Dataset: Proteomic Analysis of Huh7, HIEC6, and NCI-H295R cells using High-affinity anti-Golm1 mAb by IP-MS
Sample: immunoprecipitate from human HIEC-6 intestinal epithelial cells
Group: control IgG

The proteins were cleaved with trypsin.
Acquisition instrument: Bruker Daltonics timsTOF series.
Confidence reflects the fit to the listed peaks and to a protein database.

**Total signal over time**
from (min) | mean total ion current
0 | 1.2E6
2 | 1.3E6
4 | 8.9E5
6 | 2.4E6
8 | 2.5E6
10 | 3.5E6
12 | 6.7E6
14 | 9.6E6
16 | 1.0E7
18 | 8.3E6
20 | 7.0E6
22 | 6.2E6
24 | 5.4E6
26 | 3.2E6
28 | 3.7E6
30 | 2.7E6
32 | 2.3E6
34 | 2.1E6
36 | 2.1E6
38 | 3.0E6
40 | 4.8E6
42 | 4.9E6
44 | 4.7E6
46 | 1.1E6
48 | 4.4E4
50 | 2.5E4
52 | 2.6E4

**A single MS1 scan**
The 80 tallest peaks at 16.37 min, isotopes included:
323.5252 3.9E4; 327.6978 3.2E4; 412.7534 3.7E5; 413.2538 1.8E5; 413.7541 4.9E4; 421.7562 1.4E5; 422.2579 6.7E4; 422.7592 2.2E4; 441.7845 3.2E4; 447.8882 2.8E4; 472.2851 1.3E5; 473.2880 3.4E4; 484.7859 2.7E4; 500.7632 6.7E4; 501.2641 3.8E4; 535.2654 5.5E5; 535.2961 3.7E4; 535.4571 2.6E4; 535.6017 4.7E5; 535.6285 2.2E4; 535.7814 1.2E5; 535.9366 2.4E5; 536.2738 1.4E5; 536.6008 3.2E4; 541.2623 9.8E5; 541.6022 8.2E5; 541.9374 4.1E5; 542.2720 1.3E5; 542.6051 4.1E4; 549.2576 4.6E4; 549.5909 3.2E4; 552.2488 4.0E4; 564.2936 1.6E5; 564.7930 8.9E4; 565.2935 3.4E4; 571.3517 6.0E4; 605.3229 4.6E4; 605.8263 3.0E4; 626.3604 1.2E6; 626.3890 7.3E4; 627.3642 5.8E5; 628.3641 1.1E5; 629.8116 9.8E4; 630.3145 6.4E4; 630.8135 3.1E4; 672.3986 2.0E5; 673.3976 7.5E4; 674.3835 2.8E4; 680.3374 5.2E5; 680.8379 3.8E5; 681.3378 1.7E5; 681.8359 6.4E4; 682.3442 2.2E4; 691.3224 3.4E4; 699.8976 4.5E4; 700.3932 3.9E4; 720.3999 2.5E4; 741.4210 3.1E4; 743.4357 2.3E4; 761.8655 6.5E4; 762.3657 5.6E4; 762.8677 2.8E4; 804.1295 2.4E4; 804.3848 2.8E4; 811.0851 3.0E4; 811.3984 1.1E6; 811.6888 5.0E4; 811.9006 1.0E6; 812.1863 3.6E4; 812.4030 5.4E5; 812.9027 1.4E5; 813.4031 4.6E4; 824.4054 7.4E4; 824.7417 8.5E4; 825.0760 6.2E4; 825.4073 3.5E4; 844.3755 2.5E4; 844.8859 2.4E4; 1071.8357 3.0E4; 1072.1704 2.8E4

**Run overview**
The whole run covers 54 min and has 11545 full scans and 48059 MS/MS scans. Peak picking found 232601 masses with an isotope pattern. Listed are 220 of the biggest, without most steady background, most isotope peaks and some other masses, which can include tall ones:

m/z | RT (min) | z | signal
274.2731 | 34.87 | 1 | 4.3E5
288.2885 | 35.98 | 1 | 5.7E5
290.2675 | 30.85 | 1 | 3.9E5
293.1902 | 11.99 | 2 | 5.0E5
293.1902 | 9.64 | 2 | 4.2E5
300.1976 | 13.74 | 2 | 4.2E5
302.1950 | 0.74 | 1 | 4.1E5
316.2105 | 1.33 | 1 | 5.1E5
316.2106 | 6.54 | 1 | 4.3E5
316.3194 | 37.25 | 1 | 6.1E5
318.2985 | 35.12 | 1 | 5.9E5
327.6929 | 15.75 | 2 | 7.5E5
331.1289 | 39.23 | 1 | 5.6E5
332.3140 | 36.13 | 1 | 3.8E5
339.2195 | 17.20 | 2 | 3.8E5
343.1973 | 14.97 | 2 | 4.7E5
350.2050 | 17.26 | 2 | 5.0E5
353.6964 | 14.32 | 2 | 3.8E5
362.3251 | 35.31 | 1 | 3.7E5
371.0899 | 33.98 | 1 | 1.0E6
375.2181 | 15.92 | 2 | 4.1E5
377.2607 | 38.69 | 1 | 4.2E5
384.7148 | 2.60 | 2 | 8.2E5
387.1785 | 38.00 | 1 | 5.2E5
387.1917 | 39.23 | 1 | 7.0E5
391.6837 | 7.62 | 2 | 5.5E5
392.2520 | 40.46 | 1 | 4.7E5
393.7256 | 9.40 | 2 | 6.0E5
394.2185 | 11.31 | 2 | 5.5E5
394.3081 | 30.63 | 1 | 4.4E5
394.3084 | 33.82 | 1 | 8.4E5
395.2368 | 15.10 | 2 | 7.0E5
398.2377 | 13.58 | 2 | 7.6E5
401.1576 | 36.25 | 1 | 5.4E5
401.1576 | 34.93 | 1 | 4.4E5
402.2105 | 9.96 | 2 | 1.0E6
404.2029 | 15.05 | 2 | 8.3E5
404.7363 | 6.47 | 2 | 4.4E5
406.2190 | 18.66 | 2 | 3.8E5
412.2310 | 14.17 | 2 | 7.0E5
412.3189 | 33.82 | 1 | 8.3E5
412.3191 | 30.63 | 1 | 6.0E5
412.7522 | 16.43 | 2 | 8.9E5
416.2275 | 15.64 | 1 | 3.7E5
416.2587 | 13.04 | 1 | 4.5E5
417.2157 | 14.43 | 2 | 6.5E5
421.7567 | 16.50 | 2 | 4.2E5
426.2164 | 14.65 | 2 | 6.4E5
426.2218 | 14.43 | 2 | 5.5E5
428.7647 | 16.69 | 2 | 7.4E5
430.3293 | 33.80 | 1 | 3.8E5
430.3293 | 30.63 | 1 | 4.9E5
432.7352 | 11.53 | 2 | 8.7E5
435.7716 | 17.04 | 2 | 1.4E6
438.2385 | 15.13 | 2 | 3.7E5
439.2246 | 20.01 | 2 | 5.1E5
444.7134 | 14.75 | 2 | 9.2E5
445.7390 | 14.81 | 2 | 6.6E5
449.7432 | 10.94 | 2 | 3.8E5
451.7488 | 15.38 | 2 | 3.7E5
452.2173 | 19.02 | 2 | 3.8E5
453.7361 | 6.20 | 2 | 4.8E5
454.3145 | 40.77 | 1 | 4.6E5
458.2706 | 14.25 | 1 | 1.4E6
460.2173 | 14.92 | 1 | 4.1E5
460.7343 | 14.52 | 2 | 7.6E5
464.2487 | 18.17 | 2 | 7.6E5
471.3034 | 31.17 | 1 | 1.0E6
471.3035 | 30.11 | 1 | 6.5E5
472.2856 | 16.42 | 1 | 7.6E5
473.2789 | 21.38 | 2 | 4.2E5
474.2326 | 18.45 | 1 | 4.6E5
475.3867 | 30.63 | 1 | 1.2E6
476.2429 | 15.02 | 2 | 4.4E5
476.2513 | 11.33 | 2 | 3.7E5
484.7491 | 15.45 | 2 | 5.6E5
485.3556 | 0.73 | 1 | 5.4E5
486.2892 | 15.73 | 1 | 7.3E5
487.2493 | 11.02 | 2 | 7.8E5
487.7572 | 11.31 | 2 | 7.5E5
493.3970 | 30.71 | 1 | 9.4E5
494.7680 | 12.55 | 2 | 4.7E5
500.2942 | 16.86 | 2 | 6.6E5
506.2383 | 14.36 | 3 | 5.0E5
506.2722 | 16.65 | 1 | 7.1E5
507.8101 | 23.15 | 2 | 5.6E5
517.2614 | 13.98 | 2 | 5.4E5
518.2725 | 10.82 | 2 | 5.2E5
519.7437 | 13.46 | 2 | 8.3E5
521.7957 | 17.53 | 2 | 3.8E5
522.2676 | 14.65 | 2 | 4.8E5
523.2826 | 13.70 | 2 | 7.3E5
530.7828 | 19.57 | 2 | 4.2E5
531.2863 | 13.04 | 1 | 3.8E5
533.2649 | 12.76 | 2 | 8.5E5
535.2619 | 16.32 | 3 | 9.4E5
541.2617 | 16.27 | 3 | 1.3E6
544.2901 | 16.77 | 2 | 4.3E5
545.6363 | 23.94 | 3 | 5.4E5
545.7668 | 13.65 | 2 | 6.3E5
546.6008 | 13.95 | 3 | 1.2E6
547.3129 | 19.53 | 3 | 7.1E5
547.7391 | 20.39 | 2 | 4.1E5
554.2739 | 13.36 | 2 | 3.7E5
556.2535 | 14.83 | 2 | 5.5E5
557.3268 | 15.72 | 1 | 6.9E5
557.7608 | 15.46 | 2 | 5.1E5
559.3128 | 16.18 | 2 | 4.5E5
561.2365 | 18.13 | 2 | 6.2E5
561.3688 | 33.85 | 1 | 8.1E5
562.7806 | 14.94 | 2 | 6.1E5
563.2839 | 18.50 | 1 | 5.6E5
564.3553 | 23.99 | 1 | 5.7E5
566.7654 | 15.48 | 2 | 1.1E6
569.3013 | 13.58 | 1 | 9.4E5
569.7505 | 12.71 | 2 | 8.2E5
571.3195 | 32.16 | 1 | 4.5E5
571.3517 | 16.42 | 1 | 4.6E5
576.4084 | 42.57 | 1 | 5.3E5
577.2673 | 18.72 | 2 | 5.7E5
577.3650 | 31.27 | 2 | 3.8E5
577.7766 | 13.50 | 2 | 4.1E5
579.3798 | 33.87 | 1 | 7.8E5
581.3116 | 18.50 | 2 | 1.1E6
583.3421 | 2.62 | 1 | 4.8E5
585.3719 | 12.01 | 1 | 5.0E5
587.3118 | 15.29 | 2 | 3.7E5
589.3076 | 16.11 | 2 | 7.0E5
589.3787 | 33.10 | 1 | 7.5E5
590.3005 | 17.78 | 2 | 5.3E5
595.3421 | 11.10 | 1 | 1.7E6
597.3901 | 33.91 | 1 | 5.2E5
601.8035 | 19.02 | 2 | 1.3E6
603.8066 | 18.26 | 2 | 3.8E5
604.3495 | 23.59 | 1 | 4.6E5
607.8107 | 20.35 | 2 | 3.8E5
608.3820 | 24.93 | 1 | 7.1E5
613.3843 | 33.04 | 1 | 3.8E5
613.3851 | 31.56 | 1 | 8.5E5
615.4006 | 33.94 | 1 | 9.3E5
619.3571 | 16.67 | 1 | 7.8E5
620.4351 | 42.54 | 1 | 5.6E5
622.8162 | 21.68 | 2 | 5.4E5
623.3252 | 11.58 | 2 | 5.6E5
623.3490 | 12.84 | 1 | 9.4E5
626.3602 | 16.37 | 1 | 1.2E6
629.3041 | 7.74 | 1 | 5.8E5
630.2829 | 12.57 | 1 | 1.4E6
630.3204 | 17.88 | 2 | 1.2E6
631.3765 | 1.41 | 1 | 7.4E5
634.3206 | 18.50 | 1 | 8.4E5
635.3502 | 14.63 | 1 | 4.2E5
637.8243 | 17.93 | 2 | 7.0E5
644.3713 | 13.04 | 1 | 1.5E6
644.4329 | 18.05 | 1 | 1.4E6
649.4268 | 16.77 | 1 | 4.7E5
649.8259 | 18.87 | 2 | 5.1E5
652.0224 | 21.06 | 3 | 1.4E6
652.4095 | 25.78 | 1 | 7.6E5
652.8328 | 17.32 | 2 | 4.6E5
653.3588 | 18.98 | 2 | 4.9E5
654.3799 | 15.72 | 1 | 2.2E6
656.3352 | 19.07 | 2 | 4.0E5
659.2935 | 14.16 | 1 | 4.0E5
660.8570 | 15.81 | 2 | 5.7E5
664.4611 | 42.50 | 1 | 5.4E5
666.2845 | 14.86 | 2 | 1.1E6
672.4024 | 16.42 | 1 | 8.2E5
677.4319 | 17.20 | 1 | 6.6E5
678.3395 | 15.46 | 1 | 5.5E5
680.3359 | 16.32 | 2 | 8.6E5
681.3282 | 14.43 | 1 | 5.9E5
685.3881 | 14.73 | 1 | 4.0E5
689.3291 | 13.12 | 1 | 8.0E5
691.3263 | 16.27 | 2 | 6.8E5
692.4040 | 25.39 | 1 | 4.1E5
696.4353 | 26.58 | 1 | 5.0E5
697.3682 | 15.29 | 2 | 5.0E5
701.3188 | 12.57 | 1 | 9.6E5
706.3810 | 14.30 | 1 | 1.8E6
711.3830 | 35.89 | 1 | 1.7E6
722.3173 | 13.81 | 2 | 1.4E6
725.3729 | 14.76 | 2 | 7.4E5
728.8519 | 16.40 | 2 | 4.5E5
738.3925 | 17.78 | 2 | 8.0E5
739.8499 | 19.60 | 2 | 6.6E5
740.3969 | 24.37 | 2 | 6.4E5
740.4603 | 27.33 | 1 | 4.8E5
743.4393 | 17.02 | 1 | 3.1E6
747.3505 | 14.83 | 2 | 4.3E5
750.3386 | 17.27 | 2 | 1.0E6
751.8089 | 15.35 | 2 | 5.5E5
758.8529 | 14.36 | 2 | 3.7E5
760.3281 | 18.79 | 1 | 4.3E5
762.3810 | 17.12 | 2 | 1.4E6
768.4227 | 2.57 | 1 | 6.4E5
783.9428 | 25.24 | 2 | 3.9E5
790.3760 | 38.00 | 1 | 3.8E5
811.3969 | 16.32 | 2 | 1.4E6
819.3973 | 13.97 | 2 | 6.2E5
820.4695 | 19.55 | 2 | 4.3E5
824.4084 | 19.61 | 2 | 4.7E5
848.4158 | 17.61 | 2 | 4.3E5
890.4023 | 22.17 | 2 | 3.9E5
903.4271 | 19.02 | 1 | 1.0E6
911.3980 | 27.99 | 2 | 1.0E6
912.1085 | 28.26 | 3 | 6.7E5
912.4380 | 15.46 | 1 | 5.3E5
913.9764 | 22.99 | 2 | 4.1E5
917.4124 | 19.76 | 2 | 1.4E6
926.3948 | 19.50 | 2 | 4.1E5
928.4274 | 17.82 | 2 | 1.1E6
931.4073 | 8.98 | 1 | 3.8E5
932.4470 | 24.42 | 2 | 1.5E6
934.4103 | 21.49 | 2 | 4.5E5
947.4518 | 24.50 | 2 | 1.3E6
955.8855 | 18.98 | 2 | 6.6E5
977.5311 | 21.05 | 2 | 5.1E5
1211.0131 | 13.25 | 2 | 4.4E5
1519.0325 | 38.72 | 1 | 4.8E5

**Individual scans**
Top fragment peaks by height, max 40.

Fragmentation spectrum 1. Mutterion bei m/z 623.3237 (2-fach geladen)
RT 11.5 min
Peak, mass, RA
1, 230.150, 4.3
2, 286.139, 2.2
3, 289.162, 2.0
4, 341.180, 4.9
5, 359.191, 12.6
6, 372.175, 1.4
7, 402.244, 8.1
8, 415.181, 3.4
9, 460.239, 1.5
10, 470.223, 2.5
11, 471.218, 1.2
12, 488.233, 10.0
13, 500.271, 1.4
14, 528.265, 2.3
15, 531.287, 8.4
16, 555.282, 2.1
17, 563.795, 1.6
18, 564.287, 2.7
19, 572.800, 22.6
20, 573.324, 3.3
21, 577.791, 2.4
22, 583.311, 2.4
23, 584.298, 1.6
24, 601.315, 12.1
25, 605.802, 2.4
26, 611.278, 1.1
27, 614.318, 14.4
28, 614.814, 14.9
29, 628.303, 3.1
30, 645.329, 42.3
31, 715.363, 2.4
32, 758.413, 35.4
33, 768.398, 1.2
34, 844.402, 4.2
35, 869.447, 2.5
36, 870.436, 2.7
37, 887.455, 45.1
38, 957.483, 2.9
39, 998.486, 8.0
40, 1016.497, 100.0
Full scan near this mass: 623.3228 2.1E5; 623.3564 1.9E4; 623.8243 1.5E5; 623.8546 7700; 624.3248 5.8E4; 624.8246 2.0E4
Peptide: TKEEINELNR
Confidence: 99%
Also possible: none close
Protein: Keratin, type II cuticular Hb3 (KRT83, P78385) (or a close relative), a common contaminant
Fragment annotation: 1016.50 [y8], 887.46 [y7], 645.33 [y5], 758.41 [y6], 572.80 [y9^2+], 614.81 [precursor-NH3^2+], 614.32 [precursor-H2O^2+], 359.19 [b3], 601.32 [b5], 488.23 [b4], 531.29 [y4], 402.24 [y3], 998.49 [y8-H2O], 341.18 [b3-H2O], 230.15 [b2], 844.40 [b7], 573.32 [a5], 628.30 [y5-NH3], 957.48 [b8], 564.29 [y9-NH3^2+], 870.44 [y7-NH3], 869.45 [y7-H2O], 470.22 [b4-H2O], 583.31 [b5-H2O], 715.36 [b6], 289.16 [y2], 563.80 [y9-H2O^2+], 460.24 [a4], 372.18 [EEI internal], 500.27 [KEEI internal], 471.22 [NELN internal]

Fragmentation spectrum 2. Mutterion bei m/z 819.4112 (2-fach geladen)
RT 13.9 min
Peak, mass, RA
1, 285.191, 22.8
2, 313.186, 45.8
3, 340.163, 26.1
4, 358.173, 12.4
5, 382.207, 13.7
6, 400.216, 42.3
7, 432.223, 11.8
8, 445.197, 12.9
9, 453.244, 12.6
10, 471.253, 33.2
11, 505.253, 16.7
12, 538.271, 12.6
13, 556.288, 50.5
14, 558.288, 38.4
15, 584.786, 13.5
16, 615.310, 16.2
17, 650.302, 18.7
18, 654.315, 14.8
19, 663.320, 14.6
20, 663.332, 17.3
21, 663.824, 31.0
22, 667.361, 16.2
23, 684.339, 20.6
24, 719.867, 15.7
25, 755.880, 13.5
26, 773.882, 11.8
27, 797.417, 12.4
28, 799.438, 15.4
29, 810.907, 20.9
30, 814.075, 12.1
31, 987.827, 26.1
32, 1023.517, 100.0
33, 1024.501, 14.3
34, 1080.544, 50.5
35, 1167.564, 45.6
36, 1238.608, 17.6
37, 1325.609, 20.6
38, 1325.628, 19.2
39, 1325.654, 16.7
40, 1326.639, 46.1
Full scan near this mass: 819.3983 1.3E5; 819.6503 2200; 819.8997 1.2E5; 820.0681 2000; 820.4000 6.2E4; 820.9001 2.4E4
Peptide: AGAISASGPELQGAGHSK
Confidence: 99%
Also possible: none close
Protein: Neuroblast differentiation-associated protein AHNAK (AHNAK, Q09666)
Fragment annotation: 1023.52 [y10], 556.29 [y6], 1080.54 [y11], 313.19 [b4], 1167.56 [y12], 400.22 [b5], 558.29 [b7], 471.25 [b6], 285.19 [a4], 810.91 [precursor-NH3^2+], 684.34 [y7], 1238.61 [y13], 1325.65 [y14], 615.31 [b8], 719.87 [y15^2+], 654.32 [y14-H2O^2+], 663.32 [y14^2+], 382.21 [b5-H2O], 453.24 [b6-H2O], 538.27 [y6-H2O], 797.42 [y8]

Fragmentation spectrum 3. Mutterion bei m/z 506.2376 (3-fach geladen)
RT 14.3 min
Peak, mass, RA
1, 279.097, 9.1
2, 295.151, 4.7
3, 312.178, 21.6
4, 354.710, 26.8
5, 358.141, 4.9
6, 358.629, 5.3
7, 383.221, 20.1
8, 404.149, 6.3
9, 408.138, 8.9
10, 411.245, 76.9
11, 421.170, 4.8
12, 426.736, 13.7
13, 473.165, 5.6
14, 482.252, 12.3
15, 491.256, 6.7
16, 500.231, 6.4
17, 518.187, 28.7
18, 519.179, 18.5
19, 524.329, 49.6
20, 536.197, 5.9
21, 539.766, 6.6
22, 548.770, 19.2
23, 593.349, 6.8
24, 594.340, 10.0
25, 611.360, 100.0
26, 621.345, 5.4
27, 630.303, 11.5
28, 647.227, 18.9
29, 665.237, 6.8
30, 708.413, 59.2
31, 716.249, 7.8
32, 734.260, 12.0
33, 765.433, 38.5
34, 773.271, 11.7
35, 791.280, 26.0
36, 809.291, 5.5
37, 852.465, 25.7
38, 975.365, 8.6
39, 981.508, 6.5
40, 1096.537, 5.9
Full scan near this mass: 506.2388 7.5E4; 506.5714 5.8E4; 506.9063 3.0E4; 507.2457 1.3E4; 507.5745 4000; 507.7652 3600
Peptide: QEYDESGPSIVHR
Confidence: 99%
Also possible: none close
Protein: Actin, cytoplasmic 1 (ACTB, P60709) (or a close relative)
Fragment annotation: 611.36 [y5], 411.25 [y3], 708.41 [y6], 524.33 [y4], 765.43 [y7], 518.19 [b4-H2O], 354.71 [y6^2+], 791.28 [b7-H2O], 852.47 [y8], 312.18 [y2], 383.22 [y7^2+], 548.77 [y10^2+], 647.23 [b5-H2O], 426.74 [y8^2+], 482.25 [y9-H2O^2+], 734.26 [b6-H2O], 630.30 [y11^2+], 594.34 [y5-NH3], 279.10 [YD internal], 408.14 [EYD internal], 975.37 [b9-H2O], 593.35 [y5-H2O], 665.24 [b5], 491.26 [y9^2+], 539.77 [y10-H2O^2+], 981.51 [y9], 500.23 [precursor-H2O^3+], 536.20 [b4], 1096.54 [y10], 809.29 [b7], 421.17 [b3], 295.15 [y2-NH3]

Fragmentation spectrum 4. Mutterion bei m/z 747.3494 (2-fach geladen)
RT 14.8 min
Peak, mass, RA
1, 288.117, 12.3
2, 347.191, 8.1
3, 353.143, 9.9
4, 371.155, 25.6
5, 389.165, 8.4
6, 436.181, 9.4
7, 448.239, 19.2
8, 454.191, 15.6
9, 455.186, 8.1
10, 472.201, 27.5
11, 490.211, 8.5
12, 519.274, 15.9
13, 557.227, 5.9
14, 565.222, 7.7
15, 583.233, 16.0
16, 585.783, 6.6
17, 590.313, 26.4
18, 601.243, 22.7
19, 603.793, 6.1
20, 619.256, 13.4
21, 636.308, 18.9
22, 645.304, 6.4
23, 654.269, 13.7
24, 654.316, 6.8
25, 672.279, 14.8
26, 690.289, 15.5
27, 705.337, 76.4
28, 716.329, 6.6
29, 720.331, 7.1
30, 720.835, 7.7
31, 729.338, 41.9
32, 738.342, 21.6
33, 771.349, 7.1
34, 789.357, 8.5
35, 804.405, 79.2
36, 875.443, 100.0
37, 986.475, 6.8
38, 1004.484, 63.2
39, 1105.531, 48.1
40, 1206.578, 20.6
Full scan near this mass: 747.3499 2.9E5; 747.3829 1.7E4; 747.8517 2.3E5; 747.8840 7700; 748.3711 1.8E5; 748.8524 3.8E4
Peptide: GETTTEAVDAATAEK
Confidence: 99%
Also possible: none close
Protein: Immunoglobulin G-binding protein G (spg, P06654, Streptococcus sp.), a common contaminant
Fragment annotation: 875.44 [y9], 804.41 [y8], 705.34 [y7], 1004.48 [y10], 1105.53 [y11], 472.20 [b5-H2O], 590.31 [y6], 371.16 [b4-H2O], 601.24 [b6-H2O], 738.34 [precursor-H2O^2+], 1206.58 [y12], 448.24 [y4], 519.27 [y5], 690.29 [b7], 672.28 [b7-H2O], 619.26 [b6], 288.12 [b3], 789.36 [b8], 490.21 [b5], 389.17 [b4], 347.19 [y3], 771.35 [b8-H2O], 986.48 [y10-H2O], 654.32 [y13^2+], 645.30 [y13-H2O^2+], 603.79 [y12^2+]

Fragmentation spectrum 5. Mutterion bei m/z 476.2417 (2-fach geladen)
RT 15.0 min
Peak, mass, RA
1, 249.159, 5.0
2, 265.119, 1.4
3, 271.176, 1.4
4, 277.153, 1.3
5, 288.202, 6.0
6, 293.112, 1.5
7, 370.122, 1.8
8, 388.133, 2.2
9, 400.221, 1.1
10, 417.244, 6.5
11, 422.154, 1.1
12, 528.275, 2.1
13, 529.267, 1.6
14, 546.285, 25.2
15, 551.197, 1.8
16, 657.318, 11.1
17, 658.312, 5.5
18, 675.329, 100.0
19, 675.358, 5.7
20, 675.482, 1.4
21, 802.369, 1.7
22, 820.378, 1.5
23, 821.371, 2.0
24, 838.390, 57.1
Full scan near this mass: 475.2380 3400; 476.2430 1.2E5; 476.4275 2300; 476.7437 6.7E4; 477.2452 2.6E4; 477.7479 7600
Peptide: LYEEEIR
Confidence: 70%
Also possible: LYEEELR - 25%
Protein: Keratin, type II cytoskeletal 8 (KRT8, P05787) (or a close relative)
Fragment annotation, taking the likeliest candidate: 675.33 [y5], 838.39 [y6], 546.29 [y4], 657.32 [y5-H2O], 417.24 [y3], 288.20 [y2], 249.16 [a2], 388.13 [EEE internal], 528.28 [y4-H2O], 821.37 [y6-NH3], 370.12 [EEE-H2O internal], 551.20 [YEEE internal], 293.11 [YE internal], 820.38 [y6-H2O], 271.18 [y2-NH3], 265.12 [YE-CO internal], 277.15 [b2], 400.22 [y3-NH3], 422.15 [YEE internal]

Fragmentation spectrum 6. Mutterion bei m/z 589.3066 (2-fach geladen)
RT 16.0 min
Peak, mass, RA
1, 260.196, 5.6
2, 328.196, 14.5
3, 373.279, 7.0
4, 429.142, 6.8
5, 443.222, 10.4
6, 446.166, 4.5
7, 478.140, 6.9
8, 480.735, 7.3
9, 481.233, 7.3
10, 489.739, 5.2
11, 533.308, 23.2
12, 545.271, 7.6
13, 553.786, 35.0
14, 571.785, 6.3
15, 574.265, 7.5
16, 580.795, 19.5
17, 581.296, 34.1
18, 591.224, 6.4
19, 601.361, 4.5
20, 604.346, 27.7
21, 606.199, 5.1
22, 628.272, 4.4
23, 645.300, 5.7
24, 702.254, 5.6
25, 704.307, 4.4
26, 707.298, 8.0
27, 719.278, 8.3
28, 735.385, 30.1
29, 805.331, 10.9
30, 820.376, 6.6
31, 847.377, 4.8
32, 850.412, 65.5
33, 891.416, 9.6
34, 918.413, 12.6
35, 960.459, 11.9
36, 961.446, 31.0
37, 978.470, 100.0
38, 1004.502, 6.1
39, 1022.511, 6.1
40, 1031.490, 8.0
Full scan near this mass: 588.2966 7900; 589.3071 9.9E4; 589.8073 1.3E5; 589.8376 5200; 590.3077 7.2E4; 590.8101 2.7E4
Peptide: AKQDMAC(+57.02)LLK
Confidence: 99%
Also possible: none close
Protein: Keratin, type II cuticular Hb5 (KRT85, P78386) (or a close relative), a common contaminant
Fragment annotation: 978.47 [y8], 850.41 [y7], 553.79 [y9^2+], 961.45 [y8-NH3], 735.39 [y6], 604.35 [y5], 533.31 [y4], 580.80 [precursor-NH3^2+], 328.20 [b3], 918.41 [b8], 960.46 [y8-H2O], 805.33 [b7], 443.22 [b4], 1031.49 [b9], 545.27 [y9-NH3^2+], 574.27 [b5], 481.23 [y8-H2O^2+ iso1], 480.74 [y8-H2O^2+], 373.28 [y3], 478.14 [DMAC(+57.02) internal], 645.30 [b6], 260.20 [y2], 489.74 [y8^2+], 446.17 [QDMA internal], 628.27 [b6-NH3]

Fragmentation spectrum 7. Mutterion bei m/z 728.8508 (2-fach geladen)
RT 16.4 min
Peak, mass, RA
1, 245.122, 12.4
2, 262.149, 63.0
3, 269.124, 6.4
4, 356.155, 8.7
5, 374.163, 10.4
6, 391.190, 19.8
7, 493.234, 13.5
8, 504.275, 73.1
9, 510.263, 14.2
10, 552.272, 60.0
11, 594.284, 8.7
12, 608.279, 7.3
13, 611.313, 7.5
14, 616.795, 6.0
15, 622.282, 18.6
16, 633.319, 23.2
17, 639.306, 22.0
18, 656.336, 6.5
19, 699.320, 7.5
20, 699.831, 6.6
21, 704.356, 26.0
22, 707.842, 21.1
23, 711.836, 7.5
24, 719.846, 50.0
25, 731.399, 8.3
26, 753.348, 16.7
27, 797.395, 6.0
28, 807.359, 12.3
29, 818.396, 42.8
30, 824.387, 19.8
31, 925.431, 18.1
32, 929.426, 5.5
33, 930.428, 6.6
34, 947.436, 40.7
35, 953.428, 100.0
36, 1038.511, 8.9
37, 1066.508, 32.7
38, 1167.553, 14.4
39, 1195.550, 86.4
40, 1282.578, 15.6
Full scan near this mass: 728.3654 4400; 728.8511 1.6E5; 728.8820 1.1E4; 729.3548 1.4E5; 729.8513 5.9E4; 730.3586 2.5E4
Peptide: (-17.03)-QLERENAELESR
Confidence: 99%
Also possible: none close
Fragment annotation: 953.43 [b8], 1195.55 [b10], 504.28 [y4], 262.15 [y2], 552.27 [y9^2+], 719.85 [precursor-H2O^2+], 818.40 [y7], 947.44 [y8], 1066.51 [b9], 704.36 [y6], 633.32 [y5], 639.31 [b5], 391.19 [y3], 824.39 [b7], 622.28 [b5-NH3], 925.43 [a8], 753.35 [b6], 1282.58 [b11], 1167.55 [a10], 510.26 [b4], 493.23 [b4-NH3], 245.12 [y2-NH3], 807.36 [b7-NH3], 374.16 [y3-NH3], 1038.51 [a9], 611.31 [a5], 608.28 [y10-NH3^2+], 616.80 [y10^2+], 929.43 [y8-H2O]

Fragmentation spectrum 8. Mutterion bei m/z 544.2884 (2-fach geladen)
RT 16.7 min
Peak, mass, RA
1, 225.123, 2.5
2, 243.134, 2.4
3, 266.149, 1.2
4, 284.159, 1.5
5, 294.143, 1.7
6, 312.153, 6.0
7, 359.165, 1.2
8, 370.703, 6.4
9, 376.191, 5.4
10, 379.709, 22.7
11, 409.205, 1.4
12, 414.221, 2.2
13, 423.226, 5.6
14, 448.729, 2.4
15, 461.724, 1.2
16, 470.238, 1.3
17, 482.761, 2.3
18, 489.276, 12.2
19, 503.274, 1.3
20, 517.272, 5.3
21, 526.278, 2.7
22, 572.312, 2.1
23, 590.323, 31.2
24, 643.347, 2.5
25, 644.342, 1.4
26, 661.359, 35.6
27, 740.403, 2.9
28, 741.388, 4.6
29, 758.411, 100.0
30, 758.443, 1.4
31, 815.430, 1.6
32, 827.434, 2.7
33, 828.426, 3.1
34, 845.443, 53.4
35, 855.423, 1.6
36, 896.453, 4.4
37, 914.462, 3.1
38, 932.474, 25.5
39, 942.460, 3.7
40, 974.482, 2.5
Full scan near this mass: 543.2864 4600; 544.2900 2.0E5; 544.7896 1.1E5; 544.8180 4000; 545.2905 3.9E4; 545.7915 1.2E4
Peptide: (+42.01)-LSSPATLNSR
Confidence: 85%
Also possible: another sequence or form - 15%
Protein: Trypsin (P00761, Sus scrofa), a common contaminant
Fragment annotation: 758.41 [y7], 845.44 [y8], 661.36 [y6], 590.32 [y5], 932.47 [y9], 379.71 [y7^2+], 489.28 [y4], 370.70 [y7-H2O^2+], 312.15 [b3-H2O], 423.23 [y8^2+], 376.19 [y3], 741.39 [y7-NH3], 914.46 [y9-H2O], 740.40 [y7-H2O], 827.43 [y8-H2O], 225.12 [b2-H2O], 643.35 [y6-H2O], 243.13 [b2], 414.22 [y8-H2O^2+], 572.31 [y5-H2O], 409.21 [b4-H2O], 359.17 [y3-NH3]

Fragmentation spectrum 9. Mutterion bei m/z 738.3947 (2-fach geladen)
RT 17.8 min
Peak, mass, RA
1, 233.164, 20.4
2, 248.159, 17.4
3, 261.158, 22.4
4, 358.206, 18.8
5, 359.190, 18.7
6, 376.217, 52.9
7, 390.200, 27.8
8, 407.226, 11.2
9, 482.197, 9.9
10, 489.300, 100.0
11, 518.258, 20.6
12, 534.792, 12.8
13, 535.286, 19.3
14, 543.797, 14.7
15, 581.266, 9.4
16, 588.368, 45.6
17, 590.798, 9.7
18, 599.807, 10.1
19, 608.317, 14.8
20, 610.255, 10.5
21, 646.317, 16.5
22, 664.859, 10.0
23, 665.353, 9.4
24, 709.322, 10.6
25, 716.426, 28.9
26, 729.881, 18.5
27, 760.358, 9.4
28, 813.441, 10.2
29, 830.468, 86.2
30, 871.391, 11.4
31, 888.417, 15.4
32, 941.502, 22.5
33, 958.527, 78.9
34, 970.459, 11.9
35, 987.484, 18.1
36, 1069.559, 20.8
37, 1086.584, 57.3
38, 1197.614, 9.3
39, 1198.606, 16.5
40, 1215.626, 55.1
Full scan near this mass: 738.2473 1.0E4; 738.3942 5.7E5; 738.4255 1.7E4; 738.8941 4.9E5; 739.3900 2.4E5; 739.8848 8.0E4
Peptide: FLEQQNQVLQTK
Confidence: 99%
Also possible: none close
Protein: Keratin, type II cytoskeletal 1 (KRT1, P04264) (or a close relative), a common contaminant
Fragment annotation: 489.30 [y4], 830.47 [y7], 958.53 [y8], 1086.58 [y9], 1215.63 [y10], 376.22 [y3], 588.37 [y5], 716.43 [y6], 390.20 [b3], 941.50 [y8-NH3], 261.16 [b2], 1069.56 [y9-NH3], 518.26 [b4], 233.16 [a2], 535.29 [y9-NH3^2+], 358.21 [y3-H2O], 359.19 [y3-NH3], 729.88 [precursor-NH3^2+], 987.48 [b8], 248.16 [y2], 1198.61 [y10-NH3], 646.32 [b5], 888.42 [b7], 608.32 [y10^2+], 543.80 [y9^2+], 534.79 [y9-H2O^2+], 970.46 [b8-NH3], 871.39 [b7-NH3], 407.23 [y7-NH3^2+], 813.44 [y7-NH3], 599.81 [y10-NH3^2+], 664.86 [y11^2+], 760.36 [b6], 1197.61 [y10-H2O]

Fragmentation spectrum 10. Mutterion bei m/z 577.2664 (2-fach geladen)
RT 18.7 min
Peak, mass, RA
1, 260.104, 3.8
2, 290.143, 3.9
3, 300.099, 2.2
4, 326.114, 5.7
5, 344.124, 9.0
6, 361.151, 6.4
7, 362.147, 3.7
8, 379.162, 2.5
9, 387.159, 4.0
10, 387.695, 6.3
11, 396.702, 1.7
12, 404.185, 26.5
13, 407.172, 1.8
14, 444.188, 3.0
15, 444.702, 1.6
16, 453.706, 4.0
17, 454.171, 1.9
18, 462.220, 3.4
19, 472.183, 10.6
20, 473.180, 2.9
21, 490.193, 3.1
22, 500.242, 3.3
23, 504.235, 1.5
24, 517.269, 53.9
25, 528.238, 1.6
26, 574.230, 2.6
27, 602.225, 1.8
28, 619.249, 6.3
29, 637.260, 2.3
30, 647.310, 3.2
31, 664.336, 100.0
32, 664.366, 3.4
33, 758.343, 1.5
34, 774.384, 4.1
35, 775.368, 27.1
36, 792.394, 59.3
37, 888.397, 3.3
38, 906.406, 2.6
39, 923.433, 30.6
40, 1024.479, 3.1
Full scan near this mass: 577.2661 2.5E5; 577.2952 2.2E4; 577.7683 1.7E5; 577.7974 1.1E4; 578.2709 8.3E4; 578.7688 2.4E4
Peptide: ETMQFLNDR
Confidence: 99%
Also possible: none close
Fragment annotation: 664.34 [y5], 792.39 [y6], 517.27 [y4], 923.43 [y7], 775.37 [y6-NH3], 404.19 [y3], 472.18 [b4-H2O], 344.12 [b3-H2O], 361.15 [TMQ internal], 387.70 [y6-H2O^2+], 619.25 [b5-H2O], 774.38 [y6-H2O], 453.71 [y7-NH3^2+], 387.16 [y3-NH3], 290.14 [y2], 260.10 [MQ internal], 462.22 [y7^2+], 500.24 [y4-NH3], 647.31 [y5-NH3], 1024.48 [y8], 490.19 [b4], 906.41 [y7-NH3], 637.26 [b5], 407.17 [MQF internal], 396.70 [y6^2+], 504.24 [y8-NH3^2+]

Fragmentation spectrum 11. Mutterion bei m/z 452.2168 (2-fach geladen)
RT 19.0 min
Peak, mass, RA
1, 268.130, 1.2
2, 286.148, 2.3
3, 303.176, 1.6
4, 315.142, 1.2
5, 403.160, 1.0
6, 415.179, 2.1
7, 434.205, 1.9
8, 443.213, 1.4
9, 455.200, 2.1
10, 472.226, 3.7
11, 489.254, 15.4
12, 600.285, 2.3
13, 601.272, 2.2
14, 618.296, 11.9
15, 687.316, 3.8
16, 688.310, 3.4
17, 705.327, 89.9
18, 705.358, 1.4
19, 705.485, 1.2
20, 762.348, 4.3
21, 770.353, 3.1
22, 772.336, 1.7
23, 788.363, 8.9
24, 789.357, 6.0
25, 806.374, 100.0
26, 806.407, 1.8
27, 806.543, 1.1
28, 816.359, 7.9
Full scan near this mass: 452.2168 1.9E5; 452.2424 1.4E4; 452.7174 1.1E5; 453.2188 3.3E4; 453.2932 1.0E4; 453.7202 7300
Peptide: PTSEWQR
Confidence: 99%
Also possible: none close
Fragment annotation: 806.37 [y6], 705.33 [y5], 489.25 [y3], 618.30 [y4], 788.36 [y6-H2O], 687.32 [y5-H2O], 472.23 [y3-NH3], 600.29 [y4-H2O], 286.15 [y2-NH3], 601.27 [y4-NH3], 415.18 [b4], 303.18 [y2], 443.21 [precursor-H2O^2+], 315.14 [WQ internal], 268.13 [b3-H2O], 403.16 [SEW internal]

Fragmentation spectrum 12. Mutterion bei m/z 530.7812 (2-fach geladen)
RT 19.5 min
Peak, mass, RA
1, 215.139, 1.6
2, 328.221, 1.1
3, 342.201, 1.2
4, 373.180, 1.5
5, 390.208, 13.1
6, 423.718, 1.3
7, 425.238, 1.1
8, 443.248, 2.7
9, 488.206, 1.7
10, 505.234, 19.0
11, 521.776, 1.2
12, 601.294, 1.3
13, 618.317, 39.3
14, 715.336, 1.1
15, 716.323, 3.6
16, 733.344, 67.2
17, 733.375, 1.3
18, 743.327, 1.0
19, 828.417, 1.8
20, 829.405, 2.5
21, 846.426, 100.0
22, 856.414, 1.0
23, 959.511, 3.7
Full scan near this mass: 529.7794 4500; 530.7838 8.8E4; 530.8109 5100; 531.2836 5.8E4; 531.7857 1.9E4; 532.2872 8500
Peptide: TLLDIDNTR
Confidence: 99%
Also possible: none close
Protein: Keratin, type I cytoskeletal 9 (KRT9, P35527) (or a close relative), a common contaminant
Fragment annotation: 846.43 [y7], 733.34 [y6], 618.32 [y5], 505.23 [y4], 390.21 [y3], 959.51 [y8], 716.32 [y6-NH3], 443.25 [b4], 829.41 [y7-NH3], 828.42 [y7-H2O], 488.21 [y4-NH3], 215.14 [b2], 373.18 [y3-NH3], 601.29 [y5-NH3], 423.72 [y7^2+], 521.78 [precursor-H2O^2+], 342.20 [LLD internal], 328.22 [b3], 425.24 [b4-H2O], 715.34 [y6-H2O]

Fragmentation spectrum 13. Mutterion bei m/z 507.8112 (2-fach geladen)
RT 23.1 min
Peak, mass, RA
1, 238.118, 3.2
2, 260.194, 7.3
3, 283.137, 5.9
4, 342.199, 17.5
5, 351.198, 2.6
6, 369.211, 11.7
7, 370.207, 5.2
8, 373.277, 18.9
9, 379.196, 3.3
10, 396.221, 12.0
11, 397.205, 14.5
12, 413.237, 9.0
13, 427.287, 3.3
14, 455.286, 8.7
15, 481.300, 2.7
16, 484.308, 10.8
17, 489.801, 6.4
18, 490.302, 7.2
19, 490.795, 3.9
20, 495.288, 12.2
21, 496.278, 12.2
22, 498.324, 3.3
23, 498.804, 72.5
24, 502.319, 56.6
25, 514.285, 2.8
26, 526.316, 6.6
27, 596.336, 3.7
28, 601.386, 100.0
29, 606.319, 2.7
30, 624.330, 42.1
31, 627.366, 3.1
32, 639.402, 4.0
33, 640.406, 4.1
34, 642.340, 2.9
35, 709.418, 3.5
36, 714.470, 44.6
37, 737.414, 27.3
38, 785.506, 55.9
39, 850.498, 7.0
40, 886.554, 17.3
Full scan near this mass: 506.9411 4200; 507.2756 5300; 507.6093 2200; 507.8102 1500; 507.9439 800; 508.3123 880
Peptide: QTALVELLK
Confidence: 99%
Also possible: none close
Protein: Albumin (ALB, P02769, Bos taurus), a common contaminant
Fragment annotation: 601.39 [y5], 498.80 [precursor-H2O^2+], 502.32 [y4], 785.51 [y7], 714.47 [y6], 624.33 [b6-H2O], 737.41 [b7-H2O], 373.28 [y3], 342.20 [LVE internal], 886.55 [y8], 397.21 [b4-NH3], 495.29 [b5-H2O], 396.22 [b4-H2O], 484.31 [y4-H2O], 413.24 [ALVE internal], 260.19 [y2], 850.50 [b8-H2O], 283.14 [b3-H2O], 642.34 [b6]

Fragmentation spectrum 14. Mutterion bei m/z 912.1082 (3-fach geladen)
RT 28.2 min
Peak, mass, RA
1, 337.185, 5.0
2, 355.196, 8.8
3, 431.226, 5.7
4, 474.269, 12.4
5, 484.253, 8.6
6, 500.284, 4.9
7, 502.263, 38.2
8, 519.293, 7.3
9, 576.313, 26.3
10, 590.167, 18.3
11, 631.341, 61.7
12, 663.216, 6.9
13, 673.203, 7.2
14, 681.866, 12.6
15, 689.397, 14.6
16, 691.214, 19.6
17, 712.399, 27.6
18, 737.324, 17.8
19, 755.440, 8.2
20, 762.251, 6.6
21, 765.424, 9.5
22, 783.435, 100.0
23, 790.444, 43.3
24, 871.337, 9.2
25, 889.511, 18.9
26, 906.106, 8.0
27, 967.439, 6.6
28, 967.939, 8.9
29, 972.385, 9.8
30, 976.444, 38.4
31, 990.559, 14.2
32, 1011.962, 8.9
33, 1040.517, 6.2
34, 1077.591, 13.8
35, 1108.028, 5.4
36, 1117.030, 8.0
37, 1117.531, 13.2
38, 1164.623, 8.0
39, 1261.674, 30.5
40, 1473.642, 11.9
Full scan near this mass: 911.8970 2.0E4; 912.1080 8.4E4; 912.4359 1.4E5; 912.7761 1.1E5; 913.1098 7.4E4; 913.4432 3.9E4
Peptide: APSVFPLAPC(+57.02)C(+57.02)GDTPSSTVTLGC(+57.02)LVK
Confidence: 99%
Also possible: none close
Fragment annotation: 783.44 [b8], 631.34 [y12^2+], 790.44 [y7], 976.44 [y18^2+], 502.26 [b5], 1261.67 [y12], 712.40 [b7], 576.31 [y5], 691.21 [PC(+57.02)C(+57.02)GDT internal], 889.51 [y8], 590.17 [PC(+57.02)C(+57.02)GD internal], 689.40 [y6], 990.56 [y9], 1077.59 [y10], 1117.53 [y21^2+ iso1], 681.87 [y13^2+], 474.27 [a5], 1473.64 [b14], 765.42 [b8-H2O], 1011.96 [y19^2+], 967.94 [y18-NH3^2+], 355.20 [b4], 484.25 [b5-H2O], 755.44 [a8], 906.11 [precursor-H2O^3+], 1164.62 [y11], 1117.03 [y21^2+], 519.29 [y4], 967.44 [y18-H2O^2+], 1040.52 [b10], 431.23 [PSVF internal], 1108.03 [y21-H2O^2+], 337.19 [b4-H2O]

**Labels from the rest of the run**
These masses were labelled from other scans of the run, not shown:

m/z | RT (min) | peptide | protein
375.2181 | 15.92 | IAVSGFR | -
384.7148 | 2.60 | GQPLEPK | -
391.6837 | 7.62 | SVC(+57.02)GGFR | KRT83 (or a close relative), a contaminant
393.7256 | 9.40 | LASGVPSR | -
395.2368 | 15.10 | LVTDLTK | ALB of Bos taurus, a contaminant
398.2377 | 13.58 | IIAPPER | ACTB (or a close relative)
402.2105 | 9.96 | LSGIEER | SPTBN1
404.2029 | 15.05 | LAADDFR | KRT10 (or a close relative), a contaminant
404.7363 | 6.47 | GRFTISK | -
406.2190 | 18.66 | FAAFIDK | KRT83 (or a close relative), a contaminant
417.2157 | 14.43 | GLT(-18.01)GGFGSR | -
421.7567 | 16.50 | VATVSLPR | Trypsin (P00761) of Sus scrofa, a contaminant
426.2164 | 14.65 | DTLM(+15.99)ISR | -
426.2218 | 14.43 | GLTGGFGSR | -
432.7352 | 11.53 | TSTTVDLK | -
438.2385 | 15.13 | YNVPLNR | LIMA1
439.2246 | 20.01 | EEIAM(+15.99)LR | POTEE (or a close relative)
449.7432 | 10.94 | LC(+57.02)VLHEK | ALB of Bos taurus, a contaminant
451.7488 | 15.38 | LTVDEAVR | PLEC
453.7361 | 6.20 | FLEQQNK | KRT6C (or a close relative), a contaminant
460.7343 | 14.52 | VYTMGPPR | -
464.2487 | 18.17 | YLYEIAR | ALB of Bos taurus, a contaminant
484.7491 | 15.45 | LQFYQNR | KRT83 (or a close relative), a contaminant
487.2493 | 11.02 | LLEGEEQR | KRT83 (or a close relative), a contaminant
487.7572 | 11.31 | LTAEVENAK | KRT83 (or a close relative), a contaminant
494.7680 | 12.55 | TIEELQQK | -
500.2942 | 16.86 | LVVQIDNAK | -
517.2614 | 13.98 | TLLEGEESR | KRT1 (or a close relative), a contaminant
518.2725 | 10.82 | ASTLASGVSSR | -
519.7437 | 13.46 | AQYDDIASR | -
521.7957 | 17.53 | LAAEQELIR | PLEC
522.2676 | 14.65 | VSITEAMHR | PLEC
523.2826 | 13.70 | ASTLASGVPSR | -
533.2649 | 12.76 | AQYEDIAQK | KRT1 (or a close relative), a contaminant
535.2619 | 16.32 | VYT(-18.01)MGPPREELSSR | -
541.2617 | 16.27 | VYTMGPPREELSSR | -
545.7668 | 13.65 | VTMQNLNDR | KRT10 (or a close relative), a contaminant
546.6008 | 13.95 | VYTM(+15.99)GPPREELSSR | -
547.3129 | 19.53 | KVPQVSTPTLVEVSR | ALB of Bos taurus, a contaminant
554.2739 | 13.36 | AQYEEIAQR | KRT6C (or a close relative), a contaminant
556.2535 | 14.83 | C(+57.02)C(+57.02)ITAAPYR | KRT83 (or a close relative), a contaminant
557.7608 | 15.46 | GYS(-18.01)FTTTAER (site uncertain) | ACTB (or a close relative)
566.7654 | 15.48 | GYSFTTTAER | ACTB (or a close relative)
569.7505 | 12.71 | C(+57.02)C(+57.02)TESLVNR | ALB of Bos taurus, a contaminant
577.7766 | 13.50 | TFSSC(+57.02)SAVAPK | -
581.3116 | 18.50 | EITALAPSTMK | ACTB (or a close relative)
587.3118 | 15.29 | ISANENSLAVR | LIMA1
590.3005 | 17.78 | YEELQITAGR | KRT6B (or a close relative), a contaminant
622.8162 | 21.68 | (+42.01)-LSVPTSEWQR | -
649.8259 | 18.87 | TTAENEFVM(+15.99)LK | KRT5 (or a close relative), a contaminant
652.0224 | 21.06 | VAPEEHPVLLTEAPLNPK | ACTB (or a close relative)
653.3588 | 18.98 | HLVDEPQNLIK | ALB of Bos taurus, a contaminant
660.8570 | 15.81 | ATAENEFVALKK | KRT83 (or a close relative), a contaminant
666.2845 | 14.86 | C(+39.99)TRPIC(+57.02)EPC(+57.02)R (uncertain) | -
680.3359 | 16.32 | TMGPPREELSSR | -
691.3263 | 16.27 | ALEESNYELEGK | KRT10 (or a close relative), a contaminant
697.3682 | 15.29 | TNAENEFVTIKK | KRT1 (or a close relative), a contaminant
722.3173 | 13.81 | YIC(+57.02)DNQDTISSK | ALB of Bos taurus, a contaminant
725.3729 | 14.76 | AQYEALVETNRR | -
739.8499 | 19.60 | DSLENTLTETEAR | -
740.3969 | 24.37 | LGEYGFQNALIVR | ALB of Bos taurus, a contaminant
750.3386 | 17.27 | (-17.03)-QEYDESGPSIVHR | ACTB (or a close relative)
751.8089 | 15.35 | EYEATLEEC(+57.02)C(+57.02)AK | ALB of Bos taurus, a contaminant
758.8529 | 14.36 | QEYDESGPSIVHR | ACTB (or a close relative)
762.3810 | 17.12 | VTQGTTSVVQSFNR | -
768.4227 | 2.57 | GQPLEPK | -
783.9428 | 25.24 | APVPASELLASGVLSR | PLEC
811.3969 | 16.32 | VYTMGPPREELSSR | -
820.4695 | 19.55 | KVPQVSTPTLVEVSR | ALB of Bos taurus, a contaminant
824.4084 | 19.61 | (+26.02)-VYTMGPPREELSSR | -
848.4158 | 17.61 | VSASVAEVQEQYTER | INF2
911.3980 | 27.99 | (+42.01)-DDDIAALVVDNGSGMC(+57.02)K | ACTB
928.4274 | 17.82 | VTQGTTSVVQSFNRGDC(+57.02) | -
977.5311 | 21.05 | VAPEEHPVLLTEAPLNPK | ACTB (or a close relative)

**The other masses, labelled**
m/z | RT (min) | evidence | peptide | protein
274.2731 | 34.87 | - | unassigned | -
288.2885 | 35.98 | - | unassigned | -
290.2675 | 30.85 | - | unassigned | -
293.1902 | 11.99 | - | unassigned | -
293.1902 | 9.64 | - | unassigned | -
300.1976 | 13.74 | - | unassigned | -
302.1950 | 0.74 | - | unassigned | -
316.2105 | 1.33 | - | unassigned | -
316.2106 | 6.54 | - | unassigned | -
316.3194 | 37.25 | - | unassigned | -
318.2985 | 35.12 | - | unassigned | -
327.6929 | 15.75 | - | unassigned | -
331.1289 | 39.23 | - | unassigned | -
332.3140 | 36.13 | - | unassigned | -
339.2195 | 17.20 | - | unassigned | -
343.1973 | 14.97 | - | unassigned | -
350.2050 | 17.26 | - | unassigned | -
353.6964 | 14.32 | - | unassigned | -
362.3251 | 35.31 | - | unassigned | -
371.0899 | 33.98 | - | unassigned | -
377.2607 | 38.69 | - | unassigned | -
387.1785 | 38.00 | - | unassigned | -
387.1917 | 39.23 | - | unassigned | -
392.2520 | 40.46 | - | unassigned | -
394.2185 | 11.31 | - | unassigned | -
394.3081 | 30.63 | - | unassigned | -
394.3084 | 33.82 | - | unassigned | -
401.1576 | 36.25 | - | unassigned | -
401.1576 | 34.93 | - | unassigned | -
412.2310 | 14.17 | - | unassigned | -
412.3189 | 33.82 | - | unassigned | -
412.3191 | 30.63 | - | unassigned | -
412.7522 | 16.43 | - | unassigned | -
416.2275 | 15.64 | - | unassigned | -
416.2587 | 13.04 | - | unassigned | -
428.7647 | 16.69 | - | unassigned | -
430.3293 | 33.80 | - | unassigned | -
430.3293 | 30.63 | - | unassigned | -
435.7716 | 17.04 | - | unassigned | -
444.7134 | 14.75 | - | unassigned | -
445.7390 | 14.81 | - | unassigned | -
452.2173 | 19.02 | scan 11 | PTSEWQR | -
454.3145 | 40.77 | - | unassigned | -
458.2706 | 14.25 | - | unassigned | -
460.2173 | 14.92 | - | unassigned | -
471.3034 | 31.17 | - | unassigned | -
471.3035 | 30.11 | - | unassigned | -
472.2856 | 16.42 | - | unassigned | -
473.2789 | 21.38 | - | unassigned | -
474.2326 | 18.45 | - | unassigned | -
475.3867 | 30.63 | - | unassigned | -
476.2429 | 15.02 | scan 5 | LYEEEIR (I or L uncertain) | KRT8 (or a close relative)
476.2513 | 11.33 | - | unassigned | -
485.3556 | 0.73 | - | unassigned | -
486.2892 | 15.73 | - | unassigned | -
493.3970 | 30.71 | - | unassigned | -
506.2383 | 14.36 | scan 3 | QEYDESGPSIVHR | ACTB (or a close relative)
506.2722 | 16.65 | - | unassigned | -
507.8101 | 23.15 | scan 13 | QTALVELLK | ALB of Bos taurus, a contaminant
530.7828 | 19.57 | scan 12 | TLLDIDNTR | KRT9 (or a close relative), a contaminant
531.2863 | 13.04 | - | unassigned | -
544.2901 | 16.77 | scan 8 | (+42.01)-LSSPATLNSR | Trypsin (P00761) of Sus scrofa, a contaminant
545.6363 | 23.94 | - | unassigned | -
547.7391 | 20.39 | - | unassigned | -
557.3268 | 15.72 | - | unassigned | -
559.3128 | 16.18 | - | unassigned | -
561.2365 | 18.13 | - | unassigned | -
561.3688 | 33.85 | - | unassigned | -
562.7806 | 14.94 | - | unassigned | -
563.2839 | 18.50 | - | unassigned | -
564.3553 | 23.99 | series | probably a PEG-type polymer or detergent, one of a series with steps of C2H4O | -
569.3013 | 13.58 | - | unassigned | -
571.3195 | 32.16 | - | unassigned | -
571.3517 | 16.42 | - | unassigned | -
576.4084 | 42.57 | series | probably a PEG-type polymer or detergent, one of a series with steps of C2H4O | -
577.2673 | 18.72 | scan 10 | ETMQFLNDR | -
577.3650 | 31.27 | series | probably a PEG-type polymer or detergent, one of a series with steps of C2H4O | -
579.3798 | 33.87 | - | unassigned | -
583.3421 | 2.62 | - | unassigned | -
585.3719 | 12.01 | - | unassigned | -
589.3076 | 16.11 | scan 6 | AKQDMAC(+57.02)LLK | KRT85 (or a close relative), a contaminant
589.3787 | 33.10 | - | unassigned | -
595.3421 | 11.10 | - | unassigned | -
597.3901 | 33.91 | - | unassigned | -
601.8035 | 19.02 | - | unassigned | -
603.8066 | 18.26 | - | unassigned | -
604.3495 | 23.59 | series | probably a PEG-type polymer or detergent, one of a series with steps of C2H4O | -
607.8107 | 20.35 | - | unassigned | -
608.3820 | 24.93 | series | probably a PEG-type polymer or detergent, one of a series with steps of C2H4O | -
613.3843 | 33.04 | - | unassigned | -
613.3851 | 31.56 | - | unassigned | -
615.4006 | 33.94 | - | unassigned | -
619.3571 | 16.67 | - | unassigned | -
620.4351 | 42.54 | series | probably a PEG-type polymer or detergent, one of a series with steps of C2H4O | -
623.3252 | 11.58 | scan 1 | TKEEINELNR | KRT83 (or a close relative), a contaminant
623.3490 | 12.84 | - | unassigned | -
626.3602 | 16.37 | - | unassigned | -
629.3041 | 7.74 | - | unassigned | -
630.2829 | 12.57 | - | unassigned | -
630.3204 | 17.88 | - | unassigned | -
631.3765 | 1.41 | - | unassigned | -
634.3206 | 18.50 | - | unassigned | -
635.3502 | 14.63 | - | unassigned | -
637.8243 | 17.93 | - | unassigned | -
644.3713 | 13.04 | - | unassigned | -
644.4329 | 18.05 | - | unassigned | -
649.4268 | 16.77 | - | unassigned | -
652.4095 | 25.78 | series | probably a PEG-type polymer or detergent, one of a series with steps of C2H4O | -
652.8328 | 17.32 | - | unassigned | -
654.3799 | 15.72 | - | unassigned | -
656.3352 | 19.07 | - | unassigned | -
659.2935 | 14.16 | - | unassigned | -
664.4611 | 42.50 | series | probably a PEG-type polymer or detergent, one of a series with steps of C2H4O | -
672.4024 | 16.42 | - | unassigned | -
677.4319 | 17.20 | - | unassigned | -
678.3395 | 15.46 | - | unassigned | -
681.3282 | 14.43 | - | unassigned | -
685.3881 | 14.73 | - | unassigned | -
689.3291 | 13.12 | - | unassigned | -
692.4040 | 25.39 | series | probably a PEG-type polymer or detergent, one of a series with steps of C2H4O | -
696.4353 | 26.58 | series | probably a PEG-type polymer or detergent, one of a series with steps of C2H4O | -
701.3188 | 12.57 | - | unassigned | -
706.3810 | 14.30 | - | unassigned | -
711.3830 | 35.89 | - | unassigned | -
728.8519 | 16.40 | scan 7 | (-17.03)-QLERENAELESR | -
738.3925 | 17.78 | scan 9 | FLEQQNQVLQTK | KRT1 (or a close relative), a contaminant
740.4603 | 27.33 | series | probably a PEG-type polymer or detergent, one of a series with steps of C2H4O | -
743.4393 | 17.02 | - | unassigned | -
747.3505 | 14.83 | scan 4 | GETTTEAVDAATAEK | spg of Streptococcus sp., a contaminant
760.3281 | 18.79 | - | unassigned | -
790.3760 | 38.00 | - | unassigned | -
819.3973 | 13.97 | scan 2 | AGAISASGPELQGAGHSK | AHNAK
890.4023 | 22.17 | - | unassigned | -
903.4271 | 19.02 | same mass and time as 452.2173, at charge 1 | PTSEWQR | -
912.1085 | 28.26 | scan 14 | APSVFPLAPC(+57.02)C(+57.02)GDTPSSTVTLGC(+57.02)LVK | -
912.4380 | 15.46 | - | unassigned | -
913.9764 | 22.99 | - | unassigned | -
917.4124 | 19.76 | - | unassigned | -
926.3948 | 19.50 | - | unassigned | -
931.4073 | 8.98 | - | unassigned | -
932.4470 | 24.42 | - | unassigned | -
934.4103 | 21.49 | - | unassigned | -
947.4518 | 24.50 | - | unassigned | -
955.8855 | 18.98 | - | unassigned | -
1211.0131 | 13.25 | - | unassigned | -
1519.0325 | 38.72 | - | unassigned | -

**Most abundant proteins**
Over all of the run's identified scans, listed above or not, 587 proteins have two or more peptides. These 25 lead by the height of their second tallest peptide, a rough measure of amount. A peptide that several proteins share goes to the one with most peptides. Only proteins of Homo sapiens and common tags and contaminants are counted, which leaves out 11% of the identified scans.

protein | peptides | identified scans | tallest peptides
Actin, cytoplasmic 1 (ACTB, P60709) | 61 | 532 | 1.4E6 1.2E6 1.1E6
Albumin (ALB, P02769, Bos taurus), a common contaminant | 97 | 766 | 1.4E6 8.2E5 7.6E5
Keratin, type II cytoskeletal 1 (KRT1, P04264), a common contaminant | 49 | 216 | 8.5E5 8.0E5 5.4E5
Keratin, type II cuticular Hb3 (KRT83, P78385), a common contaminant | 34 | 220 | 7.8E5 7.5E5 5.7E5
Keratin, type I cytoskeletal 10 (KRT10, P13645), a common contaminant | 38 | 145 | 8.3E5 6.8E5 6.3E5
Trypsin (P00761, Sus scrofa), a common contaminant | 15 | 75 | 6.9E5 4.2E5 1.1E5
Plectin (PLEC, Q15149) | 375 | 1410 | 4.8E5 4.0E5 3.9E5
LIM domain and actin-binding protein 1 (LIMA1, Q9UHB6) | 54 | 216 | 3.7E5 3.7E5 3.3E5
Keratin, type II cytoskeletal 6C (KRT6C, P48668) (or a close relative), a common contaminant | 33 | 97 | 4.8E5 3.7E5 1.6E5
Keratin, type I cytoskeletal 9 (KRT9, P35527), a common contaminant | 24 | 92 | 4.2E5 3.6E5 3.1E5
Keratin, type II cytoskeletal 2 epidermal (KRT2, P35908), a common contaminant | 39 | 114 | 3.9E5 3.5E5 2.7E5
Keratin, type II cuticular Hb5 (KRT85, P78386), a common contaminant | 12 | 54 | 7.0E5 3.3E5 1.6E5
Splicing factor, proline- and glutamine-rich (SFPQ, P23246) | 35 | 124 | 3.3E5 2.9E5 2.7E5
Alkaline phosphatase, placental type (ALPP, P05187) | 29 | 104 | 3.3E5 2.9E5 2.8E5
Myosin-9 (MYH9, P35579) | 136 | 394 | 3.2E5 2.1E5 1.9E5
Unconventional myosin-Ic (MYO1C, O00159) | 55 | 137 | 2.1E5 1.9E5 1.6E5
Vimentin (VIM, P08670) | 42 | 127 | 2.1E5 1.9E5 9.9E4
Keratin, type I cytoskeletal 18 (KRT18, P05783) | 25 | 65 | 2.0E5 1.8E5 1.5E5
Desmoplakin (DSP, P15924) | 124 | 196 | 2.0E5 1.7E5 5.9E4
Keratin, type II cytoskeletal 8 (KRT8, P05787) | 29 | 90 | 4.4E5 1.7E5 1.5E5
Coronin-1C (CORO1C, Q9ULV4) | 27 | 71 | 1.9E5 1.6E5 1.1E5
Alpha-actinin-4 (ACTN4, O43707) | 46 | 132 | 1.9E5 1.5E5 1.1E5
Neuroblast differentiation-associated protein AHNAK (AHNAK, Q09666) | 104 | 126 | 6.2E5 1.5E5 1.5E5
Non-POU domain-containing octamer-binding protein (NONO, Q15233) | 29 | 96 | 1.8E5 1.5E5 9.8E4
Unconventional myosin-Ib (MYO1B, O43795) | 47 | 122 | 1.7E5 1.4E5 1.1E5